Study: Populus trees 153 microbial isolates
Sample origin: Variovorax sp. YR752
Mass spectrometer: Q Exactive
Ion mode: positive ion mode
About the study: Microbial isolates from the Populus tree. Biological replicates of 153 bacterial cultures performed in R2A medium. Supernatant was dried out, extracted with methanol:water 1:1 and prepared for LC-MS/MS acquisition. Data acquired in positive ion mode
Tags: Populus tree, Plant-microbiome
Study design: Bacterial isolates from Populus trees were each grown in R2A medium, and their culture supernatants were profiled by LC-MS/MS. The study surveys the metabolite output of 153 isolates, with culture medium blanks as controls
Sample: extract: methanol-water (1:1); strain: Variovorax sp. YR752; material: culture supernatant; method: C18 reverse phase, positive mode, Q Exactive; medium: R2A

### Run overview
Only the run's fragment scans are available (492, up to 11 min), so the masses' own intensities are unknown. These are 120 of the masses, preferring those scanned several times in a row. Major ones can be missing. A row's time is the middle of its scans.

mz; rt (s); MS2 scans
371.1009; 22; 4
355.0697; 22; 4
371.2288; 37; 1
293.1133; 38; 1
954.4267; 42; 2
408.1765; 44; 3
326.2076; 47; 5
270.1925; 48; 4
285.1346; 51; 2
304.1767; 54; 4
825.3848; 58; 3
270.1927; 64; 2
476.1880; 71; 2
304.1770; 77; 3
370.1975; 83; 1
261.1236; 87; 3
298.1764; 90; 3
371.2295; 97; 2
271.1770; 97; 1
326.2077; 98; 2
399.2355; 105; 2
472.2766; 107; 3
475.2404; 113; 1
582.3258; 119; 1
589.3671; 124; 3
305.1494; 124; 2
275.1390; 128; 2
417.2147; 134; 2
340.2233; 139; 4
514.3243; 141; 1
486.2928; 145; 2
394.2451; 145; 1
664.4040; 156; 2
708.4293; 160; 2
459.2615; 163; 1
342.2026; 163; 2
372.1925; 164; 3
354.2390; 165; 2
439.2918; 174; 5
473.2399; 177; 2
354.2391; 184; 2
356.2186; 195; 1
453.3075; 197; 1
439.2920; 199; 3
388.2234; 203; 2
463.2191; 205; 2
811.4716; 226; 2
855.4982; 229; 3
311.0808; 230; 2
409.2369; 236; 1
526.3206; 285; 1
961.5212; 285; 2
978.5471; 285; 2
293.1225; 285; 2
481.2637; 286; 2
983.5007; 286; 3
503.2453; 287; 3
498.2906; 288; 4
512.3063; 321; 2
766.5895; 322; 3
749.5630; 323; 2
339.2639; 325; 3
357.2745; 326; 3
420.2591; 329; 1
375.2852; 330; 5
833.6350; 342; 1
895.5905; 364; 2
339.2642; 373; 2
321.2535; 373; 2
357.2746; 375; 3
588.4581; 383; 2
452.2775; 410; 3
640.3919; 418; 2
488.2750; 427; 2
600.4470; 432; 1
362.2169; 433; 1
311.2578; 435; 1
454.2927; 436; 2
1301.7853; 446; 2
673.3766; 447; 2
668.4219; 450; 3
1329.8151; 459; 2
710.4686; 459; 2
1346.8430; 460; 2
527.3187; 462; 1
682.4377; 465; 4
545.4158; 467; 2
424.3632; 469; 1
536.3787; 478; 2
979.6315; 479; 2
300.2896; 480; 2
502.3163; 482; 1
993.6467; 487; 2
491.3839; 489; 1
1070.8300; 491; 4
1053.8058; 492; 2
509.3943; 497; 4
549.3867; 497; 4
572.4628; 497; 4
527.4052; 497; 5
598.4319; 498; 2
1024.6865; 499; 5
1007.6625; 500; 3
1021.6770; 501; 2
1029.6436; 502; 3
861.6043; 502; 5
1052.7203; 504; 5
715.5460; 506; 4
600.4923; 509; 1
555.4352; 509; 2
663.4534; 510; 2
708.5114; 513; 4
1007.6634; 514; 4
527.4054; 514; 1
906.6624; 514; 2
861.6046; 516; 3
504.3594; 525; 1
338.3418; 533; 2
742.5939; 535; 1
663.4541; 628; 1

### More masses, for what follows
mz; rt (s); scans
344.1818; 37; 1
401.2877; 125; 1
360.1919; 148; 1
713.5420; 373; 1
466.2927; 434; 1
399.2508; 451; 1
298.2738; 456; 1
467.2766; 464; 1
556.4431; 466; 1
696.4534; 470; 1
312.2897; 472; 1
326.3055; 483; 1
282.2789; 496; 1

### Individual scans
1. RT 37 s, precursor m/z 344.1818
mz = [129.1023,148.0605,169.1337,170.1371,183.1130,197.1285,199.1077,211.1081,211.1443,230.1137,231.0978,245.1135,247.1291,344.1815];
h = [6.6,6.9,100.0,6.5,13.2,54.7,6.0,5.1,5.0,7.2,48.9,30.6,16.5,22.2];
[M+H]+ of C15H25N3O6; a weak lead is Pro-Val-Glu, CC(C)C(NC(=O)C1CCCN1)C(=O)NC(CCC(=O)O)C(=O)O or something close to it. Confidence 0.51.
Annotated peaks: m/z 129.1023 C6H13N2O+; m/z 148.0605 C5H10NO4+; m/z 169.1337 C9H17N2O+; m/z 183.1130 C9H15N2O2+; m/z 197.1285 C10H17N2O2+; m/z 199.1077 C9H15N2O3+; m/z 211.1081 C10H15N2O3+; m/z 211.1443 C11H19N2O2+; m/z 230.1137 C9H16N3O4+; m/z 231.0978 C9H15N2O5+; m/z 245.1135 C10H17N2O5+ loss of C5H9NO; m/z 247.1291 C10H19N2O5+ loss of C5H7NO; m/z 344.1815 precursor

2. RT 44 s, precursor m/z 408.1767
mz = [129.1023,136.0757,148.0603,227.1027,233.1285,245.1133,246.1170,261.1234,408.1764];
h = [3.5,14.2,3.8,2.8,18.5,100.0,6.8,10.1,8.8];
[M+H]+ of C19H25N3O7; probably Tyr-Pro-Glu, NC(Cc1ccc(O)cc1)C(=O)N1CCCC1C(=O)NC(CCC(=O)O)C(=O)O or a near isomer. Confidence 0.76. Class: Polypeptides.
Annotated peaks: m/z 136.0757 C8H10NO+; m/z 233.1285 C13H17N2O2+; m/z 245.1133 C10H17N2O5+; m/z 261.1234 C14H17N2O3+; m/z 408.1764 precursor

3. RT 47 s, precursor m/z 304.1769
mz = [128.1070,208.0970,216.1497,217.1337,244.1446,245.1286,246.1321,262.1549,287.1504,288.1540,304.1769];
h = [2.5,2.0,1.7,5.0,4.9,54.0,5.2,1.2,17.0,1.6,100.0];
[M+H]+ of C15H21N5O2; probably N=C(N)NCCCC1NC(=O)C(Cc2ccccc2)NC1=O or a near isomer. Confidence 0.74. Class: Carboxylic acids and derivatives.
Annotated peaks: m/z 128.1070 C7H14NO+; m/z 217.1337 C13H17N2O+ loss of C2H5N3O; m/z 244.1446 C14H18N3O+ loss of CH4N2O; m/z 245.1286 C14H17N2O2+ loss of CH5N3; m/z 287.1504 C15H19N4O2+ loss of NH3; m/z 304.1769 precursor

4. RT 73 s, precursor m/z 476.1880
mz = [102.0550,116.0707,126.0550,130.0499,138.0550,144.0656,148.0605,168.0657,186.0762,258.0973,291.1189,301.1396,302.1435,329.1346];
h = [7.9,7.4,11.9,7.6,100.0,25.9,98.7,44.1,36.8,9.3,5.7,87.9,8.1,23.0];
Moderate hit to (anNAM)-Ae, CC(=O)NC1C2OCC(O2)C(O)C1OC(C)C(=O)NC(C)C(=O)NC(CCC(=O)O)C(=O)O; C19H29N3O11 as [M+H]+. The formula is firmer than the structure.
Annotated peaks: m/z 102.0550 C4H8NO2+; m/z 116.0707 C5H10NO2+; m/z 126.0550 C6H8NO2+; m/z 130.0499 C5H8NO3+; m/z 138.0550 C7H8NO2+; m/z 144.0656 C6H10NO3+; m/z 148.0605 C5H10NO4+; m/z 168.0657 C8H10NO3+; m/z 186.0762 C8H12NO4+; m/z 258.0973 C11H16NO6+; m/z 301.1396 C13H21N2O6+; m/z 329.1346 C14H21N2O7+

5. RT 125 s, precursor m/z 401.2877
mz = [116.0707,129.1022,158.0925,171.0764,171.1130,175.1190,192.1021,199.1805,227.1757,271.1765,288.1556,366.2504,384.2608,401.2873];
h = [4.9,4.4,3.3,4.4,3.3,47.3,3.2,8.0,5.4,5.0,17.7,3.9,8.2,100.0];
[M+H]+ of C18H36N6O4; probably IIR, CCC(C)C(N)C(=O)NC(C(=O)NC(CCCN=C(N)N)C(=O)O)C(C)CC or a near isomer. Confidence 0.81. Class: Polypeptides.
Annotated peaks: m/z 116.0707 C5H10NO2+; m/z 129.1022 C6H13N2O+; m/z 158.0925 C6H12N3O2+; m/z 171.0764 C7H11N2O3+; m/z 171.1130 C8H15N2O2+; m/z 175.1190 C6H15N4O2+; m/z 192.1021 C11H14NO2+; m/z 199.1805 C11H23N2O+; m/z 227.1757 C12H23N2O2+; m/z 271.1765 C12H23N4O3+; m/z 366.2504 C18H32N5O3+ loss of H2O + NH3; m/z 384.2608 C18H34N5O4+ loss of NH3; m/z 401.2873 precursor

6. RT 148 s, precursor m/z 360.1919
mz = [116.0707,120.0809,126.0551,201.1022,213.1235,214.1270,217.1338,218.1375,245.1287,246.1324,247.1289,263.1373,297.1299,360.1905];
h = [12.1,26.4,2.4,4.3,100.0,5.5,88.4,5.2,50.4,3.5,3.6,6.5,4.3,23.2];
[M+H]+ of C19H25N3O4; probably Phe-Pro-Pro, NC(Cc1ccccc1)C(=O)N1CCCC1C(=O)N1CCCC1C(=O)O or a near isomer. Confidence 0.74. Class: Polypeptides.
Annotated peaks: m/z 116.0707 C5H10NO2+; m/z 120.0809 C8H10N+; m/z 201.1022 C12H13N2O+; m/z 213.1235 C10H17N2O3+; m/z 217.1338 C13H17N2O+; m/z 245.1287 C14H17N2O2+; m/z 360.1905 precursor

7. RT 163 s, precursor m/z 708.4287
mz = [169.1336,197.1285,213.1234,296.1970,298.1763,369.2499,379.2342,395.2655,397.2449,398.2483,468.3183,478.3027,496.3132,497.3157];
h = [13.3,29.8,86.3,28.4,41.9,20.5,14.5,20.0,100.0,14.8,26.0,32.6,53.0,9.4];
[M+H]+ of C34H57N7O9; probably CC(C)C(NC(=O)C(NC(=O)C1CCCN1C(=O)C(N)C(C)O)C(C)C)C(=O)NC(C(=O)N1CCCC1C(=O)N1CCCC1C(=O)O)C(C)C or a near isomer. Confidence 0.80. Class: Polypeptides.
Annotated peaks: m/z 169.1336 C9H17N2O+; m/z 197.1285 C10H17N2O2+; m/z 213.1234 C10H17N2O3+; m/z 296.1970 C15H26N3O3+; m/z 298.1763 C14H24N3O4+; m/z 496.3132 C24H42N5O6+

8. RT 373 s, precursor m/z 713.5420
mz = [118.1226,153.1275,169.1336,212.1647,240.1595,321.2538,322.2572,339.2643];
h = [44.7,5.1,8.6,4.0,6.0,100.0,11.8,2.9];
[2M+H]+ of C19H36N2O4; best candidate, uncertain: CCCCCCCC=CC(=O)NC(CO)C(=O)NC(CO)CC(C)C. This ion alone may not settle the call. Confidence 0.54.
Annotated peaks: m/z 118.1226 C6H16NO+; m/z 153.1275 C10H17O+; m/z 169.1336 C9H17N2O+; m/z 212.1647 C12H22NO2+; m/z 240.1595 C13H22NO3+; m/z 321.2538 C19H33N2O2+

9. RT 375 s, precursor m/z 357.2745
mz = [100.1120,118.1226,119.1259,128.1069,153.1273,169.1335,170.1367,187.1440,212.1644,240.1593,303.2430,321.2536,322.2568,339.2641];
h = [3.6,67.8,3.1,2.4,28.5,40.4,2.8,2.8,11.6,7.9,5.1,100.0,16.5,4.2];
Comes out with scan 8, and the two masses fit one molecule, C19H36N2O4, as [2M+H]+ there and [M+H]+ here. [M+H]+ of C19H36N2O4; best candidate, uncertain: CCCCCCCC=CC(=O)NC(CO)C(=O)NC(CO)CC(C)C. Confidence 0.63. Class: Carboxylic acids and derivatives.
Annotated peaks: m/z 118.1226 C6H16NO+; m/z 153.1273 C10H17O+; m/z 169.1335 C9H17N2O+; m/z 212.1644 C12H22NO2+; m/z 240.1593 C13H22NO3+; m/z 303.2430 C19H31N2O+ loss of 3 H2O; m/z 321.2536 C19H33N2O2+ loss of 2 H2O; m/z 339.2641 C19H35N2O3+ loss of H2O
Chance of each structure for C19H36N2O4 [M+H]+: CCCCCCCC=CC(=O)NC(CO)C(=O)NC(CO)CC(C)C: 0.63; other: 0.37

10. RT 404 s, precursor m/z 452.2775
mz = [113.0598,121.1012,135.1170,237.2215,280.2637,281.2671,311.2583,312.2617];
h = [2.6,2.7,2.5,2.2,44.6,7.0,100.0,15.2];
Level 3: LPE 16:1 | C21H42NO7P | [M+H]+.
Annotated peaks: m/z 280.2637 C18H34NO+; m/z 311.2583 C19H35O3+

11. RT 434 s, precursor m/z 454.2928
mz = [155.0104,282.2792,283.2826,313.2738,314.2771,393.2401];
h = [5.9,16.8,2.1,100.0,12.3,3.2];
lysophosphatidylethanolamine; LPE 16:0; C21H44NO7P; [M+H]+.
Annotated peaks: m/z 155.0104 C3H8O5P+; m/z 282.2792 C18H36NO+; m/z 313.2738 C19H37O3+

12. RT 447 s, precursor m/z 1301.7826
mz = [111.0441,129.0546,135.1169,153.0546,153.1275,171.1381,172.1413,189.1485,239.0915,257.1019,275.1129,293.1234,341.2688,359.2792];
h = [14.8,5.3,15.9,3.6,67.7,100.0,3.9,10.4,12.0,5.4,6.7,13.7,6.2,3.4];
[2M+H]+ of C32H58O13; a weak lead is Rha-Rha-C10-C10, CCCCCCCC(CC(=O)O)OC(=O)CC(CCCCCCC)OC1OC(C)C(O)C(O)C1OC1OC(C)C(O)C(O)C1O or something close to it. This ion alone may not settle the call. Confidence 0.56.
Annotated peaks: m/z 111.0441 C6H7O2+; m/z 129.0546 C6H9O3+; m/z 135.1169 C10H15+; m/z 153.1275 C10H17O+; m/z 171.1381 C10H19O2+; m/z 189.1485 C10H21O3+; m/z 239.0915 C12H15O5+; m/z 257.1019 C12H17O6+; m/z 275.1129 C12H19O7+; m/z 293.1234 C12H21O8+; m/z 341.2688 C20H37O4+

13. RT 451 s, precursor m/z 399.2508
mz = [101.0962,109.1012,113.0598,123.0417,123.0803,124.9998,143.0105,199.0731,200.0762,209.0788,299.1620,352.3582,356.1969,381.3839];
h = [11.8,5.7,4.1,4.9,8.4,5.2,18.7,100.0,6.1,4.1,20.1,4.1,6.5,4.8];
Likely Tri(butoxyethyl)phosphate, CCCCOCCOP(=O)(OCCOCCCC)OCCOCCCC (C18H39O7P, [M+H]+). Confidence 0.89.
Annotated peaks: m/z 101.0962 C6H13O+ (*CCOCCCC); m/z 109.1012 C8H13+; m/z 113.0598 C6H9O2+; m/z 123.0803 C8H11O+; m/z 124.9998 C2H6O4P+; m/z 143.0105 C2H8O5P+; m/z 199.0731 C6H16O5P+; m/z 299.1620 C12H28O6P+ (*OP(=O)(OCCOCCCC)OCCOCCCC)
Chance of each structure for C18H39O7P [M+H]+: Tri(butoxyethyl)phosphate, CCCCOCCOP(=O)(OCCOCCCC)OCCOCCCC: 0.89; other: 0.11

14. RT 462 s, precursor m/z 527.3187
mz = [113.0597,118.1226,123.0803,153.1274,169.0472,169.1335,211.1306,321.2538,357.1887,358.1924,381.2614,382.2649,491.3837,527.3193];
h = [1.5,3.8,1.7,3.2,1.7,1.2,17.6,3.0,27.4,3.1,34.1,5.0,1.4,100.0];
[M+Na]+ of C26H48O9; probably Rha-C10-C10, CCCCCCCC(CC(=O)O)OC(=O)CC(CCCCCCC)OC1OC(C)C(O)C(O)C1O or a near isomer. Confidence 0.79. Class: Fatty Acyls.
Annotated peaks: m/z 113.0597 C6H9O2+; m/z 123.0803 C8H11O+; m/z 153.1274 C10H17O+; m/z 169.0472 C6H10NaO4+; m/z 211.1306 C10H20NaO3+; m/z 357.1887 C16H30NaO7+; m/z 381.2614 C20H38NaO5+; m/z 527.3193 precursor

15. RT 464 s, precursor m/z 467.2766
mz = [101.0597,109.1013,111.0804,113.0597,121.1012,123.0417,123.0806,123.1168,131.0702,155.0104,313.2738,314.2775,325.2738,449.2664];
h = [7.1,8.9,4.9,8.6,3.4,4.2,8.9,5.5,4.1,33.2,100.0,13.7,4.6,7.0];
Probably LPG 16:0, C22H45O9P, as [M+H-H2O]+. Confidence 0.74.
Annotated peaks: m/z 101.0597 C5H9O2+; m/z 109.1013 C8H13+; m/z 111.0804 C7H11O+; m/z 113.0597 C6H9O2+; m/z 123.0806 C8H11O+; m/z 123.1168 C9H15+; m/z 131.0702 C6H11O3+; m/z 155.0104 C3H8O5P+; m/z 313.2738 C19H37O3+; m/z 325.2738 C20H37O3+; m/z 449.2664 C22H42O7P+ loss of H2O

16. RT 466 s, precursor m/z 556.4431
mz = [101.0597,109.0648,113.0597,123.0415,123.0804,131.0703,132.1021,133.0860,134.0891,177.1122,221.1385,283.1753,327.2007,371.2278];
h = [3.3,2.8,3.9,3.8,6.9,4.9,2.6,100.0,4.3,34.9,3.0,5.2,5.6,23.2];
[M+NH4]+ of C28H58O9; a weak lead is Octaethylene glycol monododecyl ether, CCCCCCCCCCCCOCCOCCOCCOCCOCCOCCOCCOCCO or something close to it. Confidence 0.67. Class: Organooxygen compounds.
Annotated peaks: m/z 123.0804 C8H11O+; m/z 131.0703 C6H11O3+; m/z 133.0860 C6H13O3+; m/z 177.1122 C8H17O4+; m/z 283.1753 C12H27O7+; m/z 327.2007 C14H31O8+; m/z 371.2278 C16H35O9+

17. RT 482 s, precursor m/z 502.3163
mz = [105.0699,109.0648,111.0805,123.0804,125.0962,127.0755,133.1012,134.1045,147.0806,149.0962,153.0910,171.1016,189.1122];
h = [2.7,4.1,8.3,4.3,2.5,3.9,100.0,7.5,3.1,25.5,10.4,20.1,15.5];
[M+NH4]+ of C29H40O6; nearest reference CCCc1ccc(C2OC(C(O)CO)C3OC(c4ccc(CCC)cc4)OC(CCC)C3O2)cc1, or a close isomer. (Benzene and substituted derivatives).
Annotated peaks: m/z 105.0699 C8H9+; m/z 109.0648 C7H9O+; m/z 133.1012 C10H13+; m/z 147.0806 C10H11O+; m/z 149.0962 C10H13O+; m/z 153.0910 C9H13O2+; m/z 171.1016 C9H15O3+; m/z 189.1122 C9H17O4+

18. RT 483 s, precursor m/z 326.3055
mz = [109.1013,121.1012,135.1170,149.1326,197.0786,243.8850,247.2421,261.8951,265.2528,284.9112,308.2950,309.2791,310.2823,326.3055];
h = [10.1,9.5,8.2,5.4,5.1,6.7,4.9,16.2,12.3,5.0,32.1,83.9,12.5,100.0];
Tentatively the lipid NAE 18:1 (C20H39NO2, [M+H]+). Confidence 0.58.
Annotated peaks: m/z 109.1013 C8H13+; m/z 121.1012 C9H13+; m/z 135.1170 C10H15+; m/z 149.1326 C11H17+; m/z 247.2421 C18H31+; m/z 265.2528 C18H33O+ loss of C2H7NO; m/z 308.2950 C20H38NO+ loss of H2O; m/z 309.2791 C20H37O2+ loss of NH3; m/z 326.3055 precursor

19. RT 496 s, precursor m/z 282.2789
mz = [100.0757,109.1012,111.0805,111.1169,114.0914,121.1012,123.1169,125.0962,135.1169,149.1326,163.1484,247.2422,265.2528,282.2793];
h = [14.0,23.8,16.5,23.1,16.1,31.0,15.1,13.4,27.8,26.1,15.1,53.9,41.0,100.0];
Tentatively the lipid FA 18:1 amide (C18H35NO, [M+H]+). Confidence 0.52.
Annotated peaks: m/z 100.0757 C5H10NO+; m/z 109.1012 C8H13+; m/z 111.0805 C7H11O+; m/z 111.1169 C8H15+; m/z 114.0914 C6H12NO+; m/z 121.1012 C9H13+; m/z 123.1169 C9H15+; m/z 125.0962 C8H13O+; m/z 135.1169 C10H15+; m/z 149.1326 C11H17+; m/z 247.2422 C18H31+ loss of H2O + NH3; m/z 265.2528 C18H33O+ loss of NH3; m/z 282.2793 precursor

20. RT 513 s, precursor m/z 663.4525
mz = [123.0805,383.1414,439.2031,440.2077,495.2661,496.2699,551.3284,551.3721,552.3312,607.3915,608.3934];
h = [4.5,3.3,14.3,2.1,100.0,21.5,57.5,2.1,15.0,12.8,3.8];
Likely Tris(2,4-di-tert-butylphenyl)phosphate, CC(C)(C)c1ccc(OP(=O)(Oc2ccc(C(C)(C)C)cc2C(C)(C)C)Oc2ccc(C(C)(C)C)cc2C(C)(C)C)c(C(C)(C)C)c1 (C42H63O4P, [M+H]+). Confidence 0.83. Class: Organic phosphoric acids and derivatives.
Annotated peaks: m/z 123.0805 C8H11O+; m/z 439.2031 C26H32O4P+; m/z 495.2661 C30H40O4P+; m/z 551.3284 C34H48O4P+; m/z 607.3915 C38H56O4P+ loss of C4H8
Chance of each structure for C42H63O4P [M+H]+: Tris(2,4-di-tert-butylphenyl)phosphate, CC(C)(C)c1ccc(OP(=O)(Oc2ccc(C(C)(C)C)cc2C(C)(C)C)Oc2ccc(C(C)(C)C)cc2C(C)(C)C)c(C(C)(C)C)c1: 0.83; other: 0.17

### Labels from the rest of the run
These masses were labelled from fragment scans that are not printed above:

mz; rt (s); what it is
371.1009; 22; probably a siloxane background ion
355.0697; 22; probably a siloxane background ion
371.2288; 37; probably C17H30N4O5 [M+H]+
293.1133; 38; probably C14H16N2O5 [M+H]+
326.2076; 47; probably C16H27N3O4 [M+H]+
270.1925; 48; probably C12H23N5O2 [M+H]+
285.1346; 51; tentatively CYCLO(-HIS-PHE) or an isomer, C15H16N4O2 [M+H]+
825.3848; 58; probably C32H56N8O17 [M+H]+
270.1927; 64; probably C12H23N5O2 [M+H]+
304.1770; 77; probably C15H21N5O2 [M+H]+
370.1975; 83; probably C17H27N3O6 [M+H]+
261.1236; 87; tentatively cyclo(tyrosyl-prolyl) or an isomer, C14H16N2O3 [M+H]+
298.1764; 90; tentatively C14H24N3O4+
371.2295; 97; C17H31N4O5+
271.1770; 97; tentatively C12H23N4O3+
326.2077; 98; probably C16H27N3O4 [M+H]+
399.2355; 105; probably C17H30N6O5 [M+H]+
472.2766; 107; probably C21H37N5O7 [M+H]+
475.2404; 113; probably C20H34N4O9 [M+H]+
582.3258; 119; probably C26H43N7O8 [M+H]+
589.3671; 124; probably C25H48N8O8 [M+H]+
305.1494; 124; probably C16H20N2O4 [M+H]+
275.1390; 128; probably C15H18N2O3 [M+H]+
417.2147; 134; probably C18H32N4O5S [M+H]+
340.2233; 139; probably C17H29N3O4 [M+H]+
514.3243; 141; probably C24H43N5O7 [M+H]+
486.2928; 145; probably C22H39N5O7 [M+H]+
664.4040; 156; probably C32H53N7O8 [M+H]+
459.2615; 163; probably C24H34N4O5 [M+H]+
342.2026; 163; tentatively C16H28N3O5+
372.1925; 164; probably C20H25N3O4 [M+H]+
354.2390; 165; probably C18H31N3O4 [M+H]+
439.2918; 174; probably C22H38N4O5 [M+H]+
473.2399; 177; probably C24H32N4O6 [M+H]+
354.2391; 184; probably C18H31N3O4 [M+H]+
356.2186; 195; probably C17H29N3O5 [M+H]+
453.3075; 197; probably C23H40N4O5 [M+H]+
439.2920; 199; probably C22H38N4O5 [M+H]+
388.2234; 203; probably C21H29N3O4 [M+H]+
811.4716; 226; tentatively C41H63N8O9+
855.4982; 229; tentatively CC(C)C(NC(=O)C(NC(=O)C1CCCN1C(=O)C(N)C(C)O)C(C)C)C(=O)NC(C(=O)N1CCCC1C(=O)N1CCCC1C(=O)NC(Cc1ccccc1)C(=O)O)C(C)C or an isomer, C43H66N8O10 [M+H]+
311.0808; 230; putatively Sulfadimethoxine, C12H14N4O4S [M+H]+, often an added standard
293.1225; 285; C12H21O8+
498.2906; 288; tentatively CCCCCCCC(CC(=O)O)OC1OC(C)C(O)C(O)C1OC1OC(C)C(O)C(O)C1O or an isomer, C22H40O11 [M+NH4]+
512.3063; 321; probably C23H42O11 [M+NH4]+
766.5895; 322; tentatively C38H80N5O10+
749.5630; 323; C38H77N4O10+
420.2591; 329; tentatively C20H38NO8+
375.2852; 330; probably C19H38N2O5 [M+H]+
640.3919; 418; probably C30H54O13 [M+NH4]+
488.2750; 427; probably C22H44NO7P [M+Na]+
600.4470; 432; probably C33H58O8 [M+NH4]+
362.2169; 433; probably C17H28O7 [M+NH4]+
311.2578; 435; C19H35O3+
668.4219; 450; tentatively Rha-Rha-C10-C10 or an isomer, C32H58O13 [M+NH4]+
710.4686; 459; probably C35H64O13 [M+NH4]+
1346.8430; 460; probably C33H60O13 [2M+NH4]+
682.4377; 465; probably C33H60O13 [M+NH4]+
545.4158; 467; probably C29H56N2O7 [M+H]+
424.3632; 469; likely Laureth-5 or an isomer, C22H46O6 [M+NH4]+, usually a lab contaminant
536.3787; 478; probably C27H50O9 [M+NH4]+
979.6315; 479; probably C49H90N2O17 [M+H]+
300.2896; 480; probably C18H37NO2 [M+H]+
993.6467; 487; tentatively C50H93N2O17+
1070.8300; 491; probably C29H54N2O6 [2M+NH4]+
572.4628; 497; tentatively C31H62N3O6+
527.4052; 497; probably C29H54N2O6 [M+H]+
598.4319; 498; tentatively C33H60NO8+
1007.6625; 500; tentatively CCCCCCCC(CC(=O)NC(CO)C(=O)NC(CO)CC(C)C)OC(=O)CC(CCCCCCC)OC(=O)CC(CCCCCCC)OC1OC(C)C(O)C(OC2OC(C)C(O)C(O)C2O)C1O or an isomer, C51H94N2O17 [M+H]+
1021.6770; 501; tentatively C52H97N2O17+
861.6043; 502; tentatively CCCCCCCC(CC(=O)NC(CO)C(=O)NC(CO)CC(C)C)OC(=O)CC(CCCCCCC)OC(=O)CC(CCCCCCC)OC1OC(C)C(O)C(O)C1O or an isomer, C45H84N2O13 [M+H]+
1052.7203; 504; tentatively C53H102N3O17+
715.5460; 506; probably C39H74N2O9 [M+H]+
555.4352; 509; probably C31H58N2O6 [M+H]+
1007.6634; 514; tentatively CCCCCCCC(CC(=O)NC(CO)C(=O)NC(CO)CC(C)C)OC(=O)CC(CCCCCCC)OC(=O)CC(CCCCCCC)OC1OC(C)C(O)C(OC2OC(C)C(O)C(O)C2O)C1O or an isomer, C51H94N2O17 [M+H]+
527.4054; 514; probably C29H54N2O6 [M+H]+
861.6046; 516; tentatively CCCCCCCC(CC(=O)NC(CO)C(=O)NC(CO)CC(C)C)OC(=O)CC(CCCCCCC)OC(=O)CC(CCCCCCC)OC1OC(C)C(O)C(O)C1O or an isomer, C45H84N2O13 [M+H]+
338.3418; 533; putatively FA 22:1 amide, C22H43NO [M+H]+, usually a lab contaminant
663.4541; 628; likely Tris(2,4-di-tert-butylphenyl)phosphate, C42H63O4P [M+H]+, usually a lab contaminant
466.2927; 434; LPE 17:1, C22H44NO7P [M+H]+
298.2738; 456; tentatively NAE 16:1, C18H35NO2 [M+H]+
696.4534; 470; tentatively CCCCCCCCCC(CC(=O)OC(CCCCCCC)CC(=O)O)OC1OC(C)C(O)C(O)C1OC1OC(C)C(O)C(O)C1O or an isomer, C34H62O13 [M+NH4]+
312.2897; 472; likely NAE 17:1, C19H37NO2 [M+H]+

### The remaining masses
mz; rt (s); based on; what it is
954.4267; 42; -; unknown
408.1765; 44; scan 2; likely Tyr-Pro-Glu or an isomer, C19H25N3O7 [M+H]+
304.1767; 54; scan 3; likely N=C(N)NCCCC1NC(=O)C(Cc2ccccc2)NC1=O or an isomer, C15H21N5O2 [M+H]+
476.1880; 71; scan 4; tentatively (anNAM)-Ae or an isomer, C19H29N3O11 [M+H]+
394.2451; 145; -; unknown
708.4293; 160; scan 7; likely CC(C)C(NC(=O)C(NC(=O)C1CCCN1C(=O)C(N)C(C)O)C(C)C)C(=O)NC(C(=O)N1CCCC1C(=O)N1CCCC1C(=O)O)C(C)C or an isomer, C34H57N7O9 [M+H]+
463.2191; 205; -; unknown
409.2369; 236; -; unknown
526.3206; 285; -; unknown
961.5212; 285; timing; probably [2M+H]+ of the molecule that gives 498.2906 (C22H40O11)
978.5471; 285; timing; probably [2M+NH4]+ of the molecule that gives 498.2906 (C22H40O11)
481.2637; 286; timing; probably [M+H]+ of the molecule that gives 498.2906 (C22H40O11)
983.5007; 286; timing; probably [2M+Na]+ of the molecule that gives 498.2906 (C22H40O11)
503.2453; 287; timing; probably [M+Na]+ of the molecule that gives 498.2906 (C22H40O11)
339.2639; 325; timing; probably [M+H-2H2O]+ of the molecule that gives 375.2852 (C19H38N2O5)
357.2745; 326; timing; probably [M+H-H2O]+ of the molecule that gives 375.2852 (C19H38N2O5)
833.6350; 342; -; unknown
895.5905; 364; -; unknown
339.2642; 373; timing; probably [M+H-H2O]+ of the molecule that gives 357.2746 (tentatively CCCCCCCC=CC(=O)NC(CO)C(=O)NC(CO)CC(C)C)
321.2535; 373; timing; probably [M+H-2H2O]+ of the molecule that gives 357.2746 (tentatively CCCCCCCC=CC(=O)NC(CO)C(=O)NC(CO)CC(C)C)
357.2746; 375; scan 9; tentatively CCCCCCCC=CC(=O)NC(CO)C(=O)NC(CO)CC(C)C, C19H36N2O4 [M+H]+
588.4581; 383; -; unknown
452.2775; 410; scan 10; LPE 16:1, C21H42NO7P [M+H]+
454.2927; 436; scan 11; LPE 16:0, C21H44NO7P [M+H]+
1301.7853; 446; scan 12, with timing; probably [2M+H]+ of the molecule that gives 668.4219 (tentatively Rha-Rha-C10-C10 or an isomer)
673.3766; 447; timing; probably [M+Na]+ of the molecule that gives 668.4219 (tentatively Rha-Rha-C10-C10 or an isomer)
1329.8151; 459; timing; probably [2M+H]+ of the molecule that gives 1346.8430 (C33H60O13)
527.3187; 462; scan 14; likely Rha-C10-C10 or an isomer, C26H48O9 [M+Na]+
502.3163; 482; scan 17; tentatively CCCc1ccc(C2OC(C(O)CO)C3OC(c4ccc(CCC)cc4)OC(CCC)C3O2)cc1 or an isomer, C29H40O6 [M+NH4]+
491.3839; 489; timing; probably [M+H-2H2O]+ of the molecule that gives 1070.8300 (C29H54N2O6)
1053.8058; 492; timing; probably [2M+H]+ of the molecule that gives 527.4052 (C29H54N2O6)
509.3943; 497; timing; probably [M+H-H2O]+ of the molecule that gives 527.4052 (C29H54N2O6)
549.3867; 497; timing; probably [M+Na]+ of the molecule that gives 527.4052 (C29H54N2O6)
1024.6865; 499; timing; probably [M+NH4]+ of the molecule that gives 1007.6625 (C51H94N2O17)
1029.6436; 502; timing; probably [M+Na]+ of the molecule that gives 1007.6625 (C51H94N2O17)
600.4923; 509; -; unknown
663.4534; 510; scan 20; likely Tris(2,4-di-tert-butylphenyl)phosphate, C42H63O4P [M+H]+, usually a lab contaminant
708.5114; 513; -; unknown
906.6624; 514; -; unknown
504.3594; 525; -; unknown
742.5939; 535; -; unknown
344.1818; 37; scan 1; tentatively Pro-Val-Glu or an isomer, C15H25N3O6 [M+H]+
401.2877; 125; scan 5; likely IIR or an isomer, C18H36N6O4 [M+H]+
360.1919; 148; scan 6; likely Phe-Pro-Pro or an isomer, C19H25N3O4 [M+H]+
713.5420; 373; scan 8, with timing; probably [2M+H]+ of the molecule that gives 357.2746 (tentatively CCCCCCCC=CC(=O)NC(CO)C(=O)NC(CO)CC(C)C)
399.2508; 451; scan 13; likely Tri(butoxyethyl)phosphate, C18H39O7P [M+H]+, usually a lab contaminant
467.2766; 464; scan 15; likely LPG 16:0, C22H45O9P [M+H-H2O]+
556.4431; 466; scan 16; tentatively Octaethylene glycol monododecyl ether or an isomer, C28H58O9 [M+NH4]+, usually a lab contaminant
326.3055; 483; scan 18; tentatively NAE 18:1, C20H39NO2 [M+H]+
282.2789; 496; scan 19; tentatively FA 18:1 amide, C18H35NO [M+H]+, usually a lab contaminant

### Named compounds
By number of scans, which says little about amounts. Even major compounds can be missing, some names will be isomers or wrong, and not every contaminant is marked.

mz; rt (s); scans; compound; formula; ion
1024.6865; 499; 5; tentatively CCCCCCCC(CC(=O)NC(CO)C(=O)NC(CO)CC(C)C)OC(=O)CC(CCCCCCC)OC(=O)CC(CCCCCCC)OC1OC(C)C(O)C(OC2OC(C)C(O)C(O)C2O)C1O or an isomer; C51H94N2O17; probably [M+NH4]+
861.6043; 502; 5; tentatively CCCCCCCC(CC(=O)NC(CO)C(=O)NC(CO)CC(C)C)OC(=O)CC(CCCCCCC)OC(=O)CC(CCCCCCC)OC1OC(C)C(O)C(O)C1O or an isomer; C45H84N2O13; [M+H]+
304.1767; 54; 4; likely N=C(N)NCCCC1NC(=O)C(Cc2ccccc2)NC1=O or an isomer; C15H21N5O2; [M+H]+
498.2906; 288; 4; tentatively CCCCCCCC(CC(=O)O)OC1OC(C)C(O)C(O)C1OC1OC(C)C(O)C(O)C1O or an isomer; C22H40O11; [M+NH4]+
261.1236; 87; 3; tentatively cyclo(tyrosyl-prolyl) or an isomer; C14H16N2O3; [M+H]+
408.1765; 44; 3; likely Tyr-Pro-Glu or an isomer; C19H25N3O7; [M+H]+
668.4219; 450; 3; tentatively Rha-Rha-C10-C10 or an isomer; C32H58O13; [M+NH4]+
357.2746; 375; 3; tentatively CCCCCCCC=CC(=O)NC(CO)C(=O)NC(CO)CC(C)C; C19H36N2O4; [M+H]+
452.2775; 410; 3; LPE 16:1; C21H42NO7P; [M+H]+
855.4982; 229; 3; tentatively CC(C)C(NC(=O)C(NC(=O)C1CCCN1C(=O)C(N)C(C)O)C(C)C)C(=O)NC(C(=O)N1CCCC1C(=O)N1CCCC1C(=O)NC(Cc1ccccc1)C(=O)O)C(C)C or an isomer; C43H66N8O10; [M+H]+
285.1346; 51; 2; tentatively CYCLO(-HIS-PHE) or an isomer; C15H16N4O2; [M+H]+
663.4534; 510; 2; likely Tris(2,4-di-tert-butylphenyl)phosphate, usually a lab contaminant; C42H63O4P; [M+H]+
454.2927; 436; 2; LPE 16:0; C21H44NO7P; [M+H]+
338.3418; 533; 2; putatively FA 22:1 amide, usually a lab contaminant; C22H43NO; [M+H]+
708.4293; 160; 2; likely CC(C)C(NC(=O)C(NC(=O)C1CCCN1C(=O)C(N)C(C)O)C(C)C)C(=O)NC(C(=O)N1CCCC1C(=O)N1CCCC1C(=O)O)C(C)C or an isomer; C34H57N7O9; [M+H]+
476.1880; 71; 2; tentatively (anNAM)-Ae or an isomer; C19H29N3O11; [M+H]+
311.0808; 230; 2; putatively Sulfadimethoxine, often an added standard; C12H14N4O4S; [M+H]+
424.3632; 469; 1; likely Laureth-5 or an isomer, usually a lab contaminant; C22H46O6; [M+NH4]+
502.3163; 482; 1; tentatively CCCc1ccc(C2OC(C(O)CO)C3OC(c4ccc(CCC)cc4)OC(CCC)C3O2)cc1 or an isomer; C29H40O6; [M+NH4]+
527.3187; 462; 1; likely Rha-C10-C10 or an isomer; C26H48O9; [M+Na]+
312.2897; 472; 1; likely NAE 17:1; C19H37NO2; [M+H]+
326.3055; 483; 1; tentatively NAE 18:1; C20H39NO2; [M+H]+
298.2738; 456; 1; tentatively NAE 16:1; C18H35NO2; [M+H]+
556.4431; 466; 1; tentatively Octaethylene glycol monododecyl ether or an isomer, usually a lab contaminant; C28H58O9; [M+NH4]+
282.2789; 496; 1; tentatively FA 18:1 amide, usually a lab contaminant; C18H35NO; [M+H]+
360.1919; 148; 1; likely Phe-Pro-Pro or an isomer; C19H25N3O4; [M+H]+
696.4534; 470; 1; tentatively CCCCCCCCCC(CC(=O)OC(CCCCCCC)CC(=O)O)OC1OC(C)C(O)C(O)C1OC1OC(C)C(O)C(O)C1O or an isomer; C34H62O13; [M+NH4]+
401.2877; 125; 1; likely IIR or an isomer; C18H36N6O4; [M+H]+
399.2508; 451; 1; likely Tri(butoxyethyl)phosphate, usually a lab contaminant; C18H39O7P; [M+H]+
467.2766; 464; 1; likely LPG 16:0; C22H45O9P; [M+H-H2O]+
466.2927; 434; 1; LPE 17:1; C22H44NO7P; [M+H]+
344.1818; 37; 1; tentatively Pro-Val-Glu or an isomer; C15H25N3O6; [M+H]+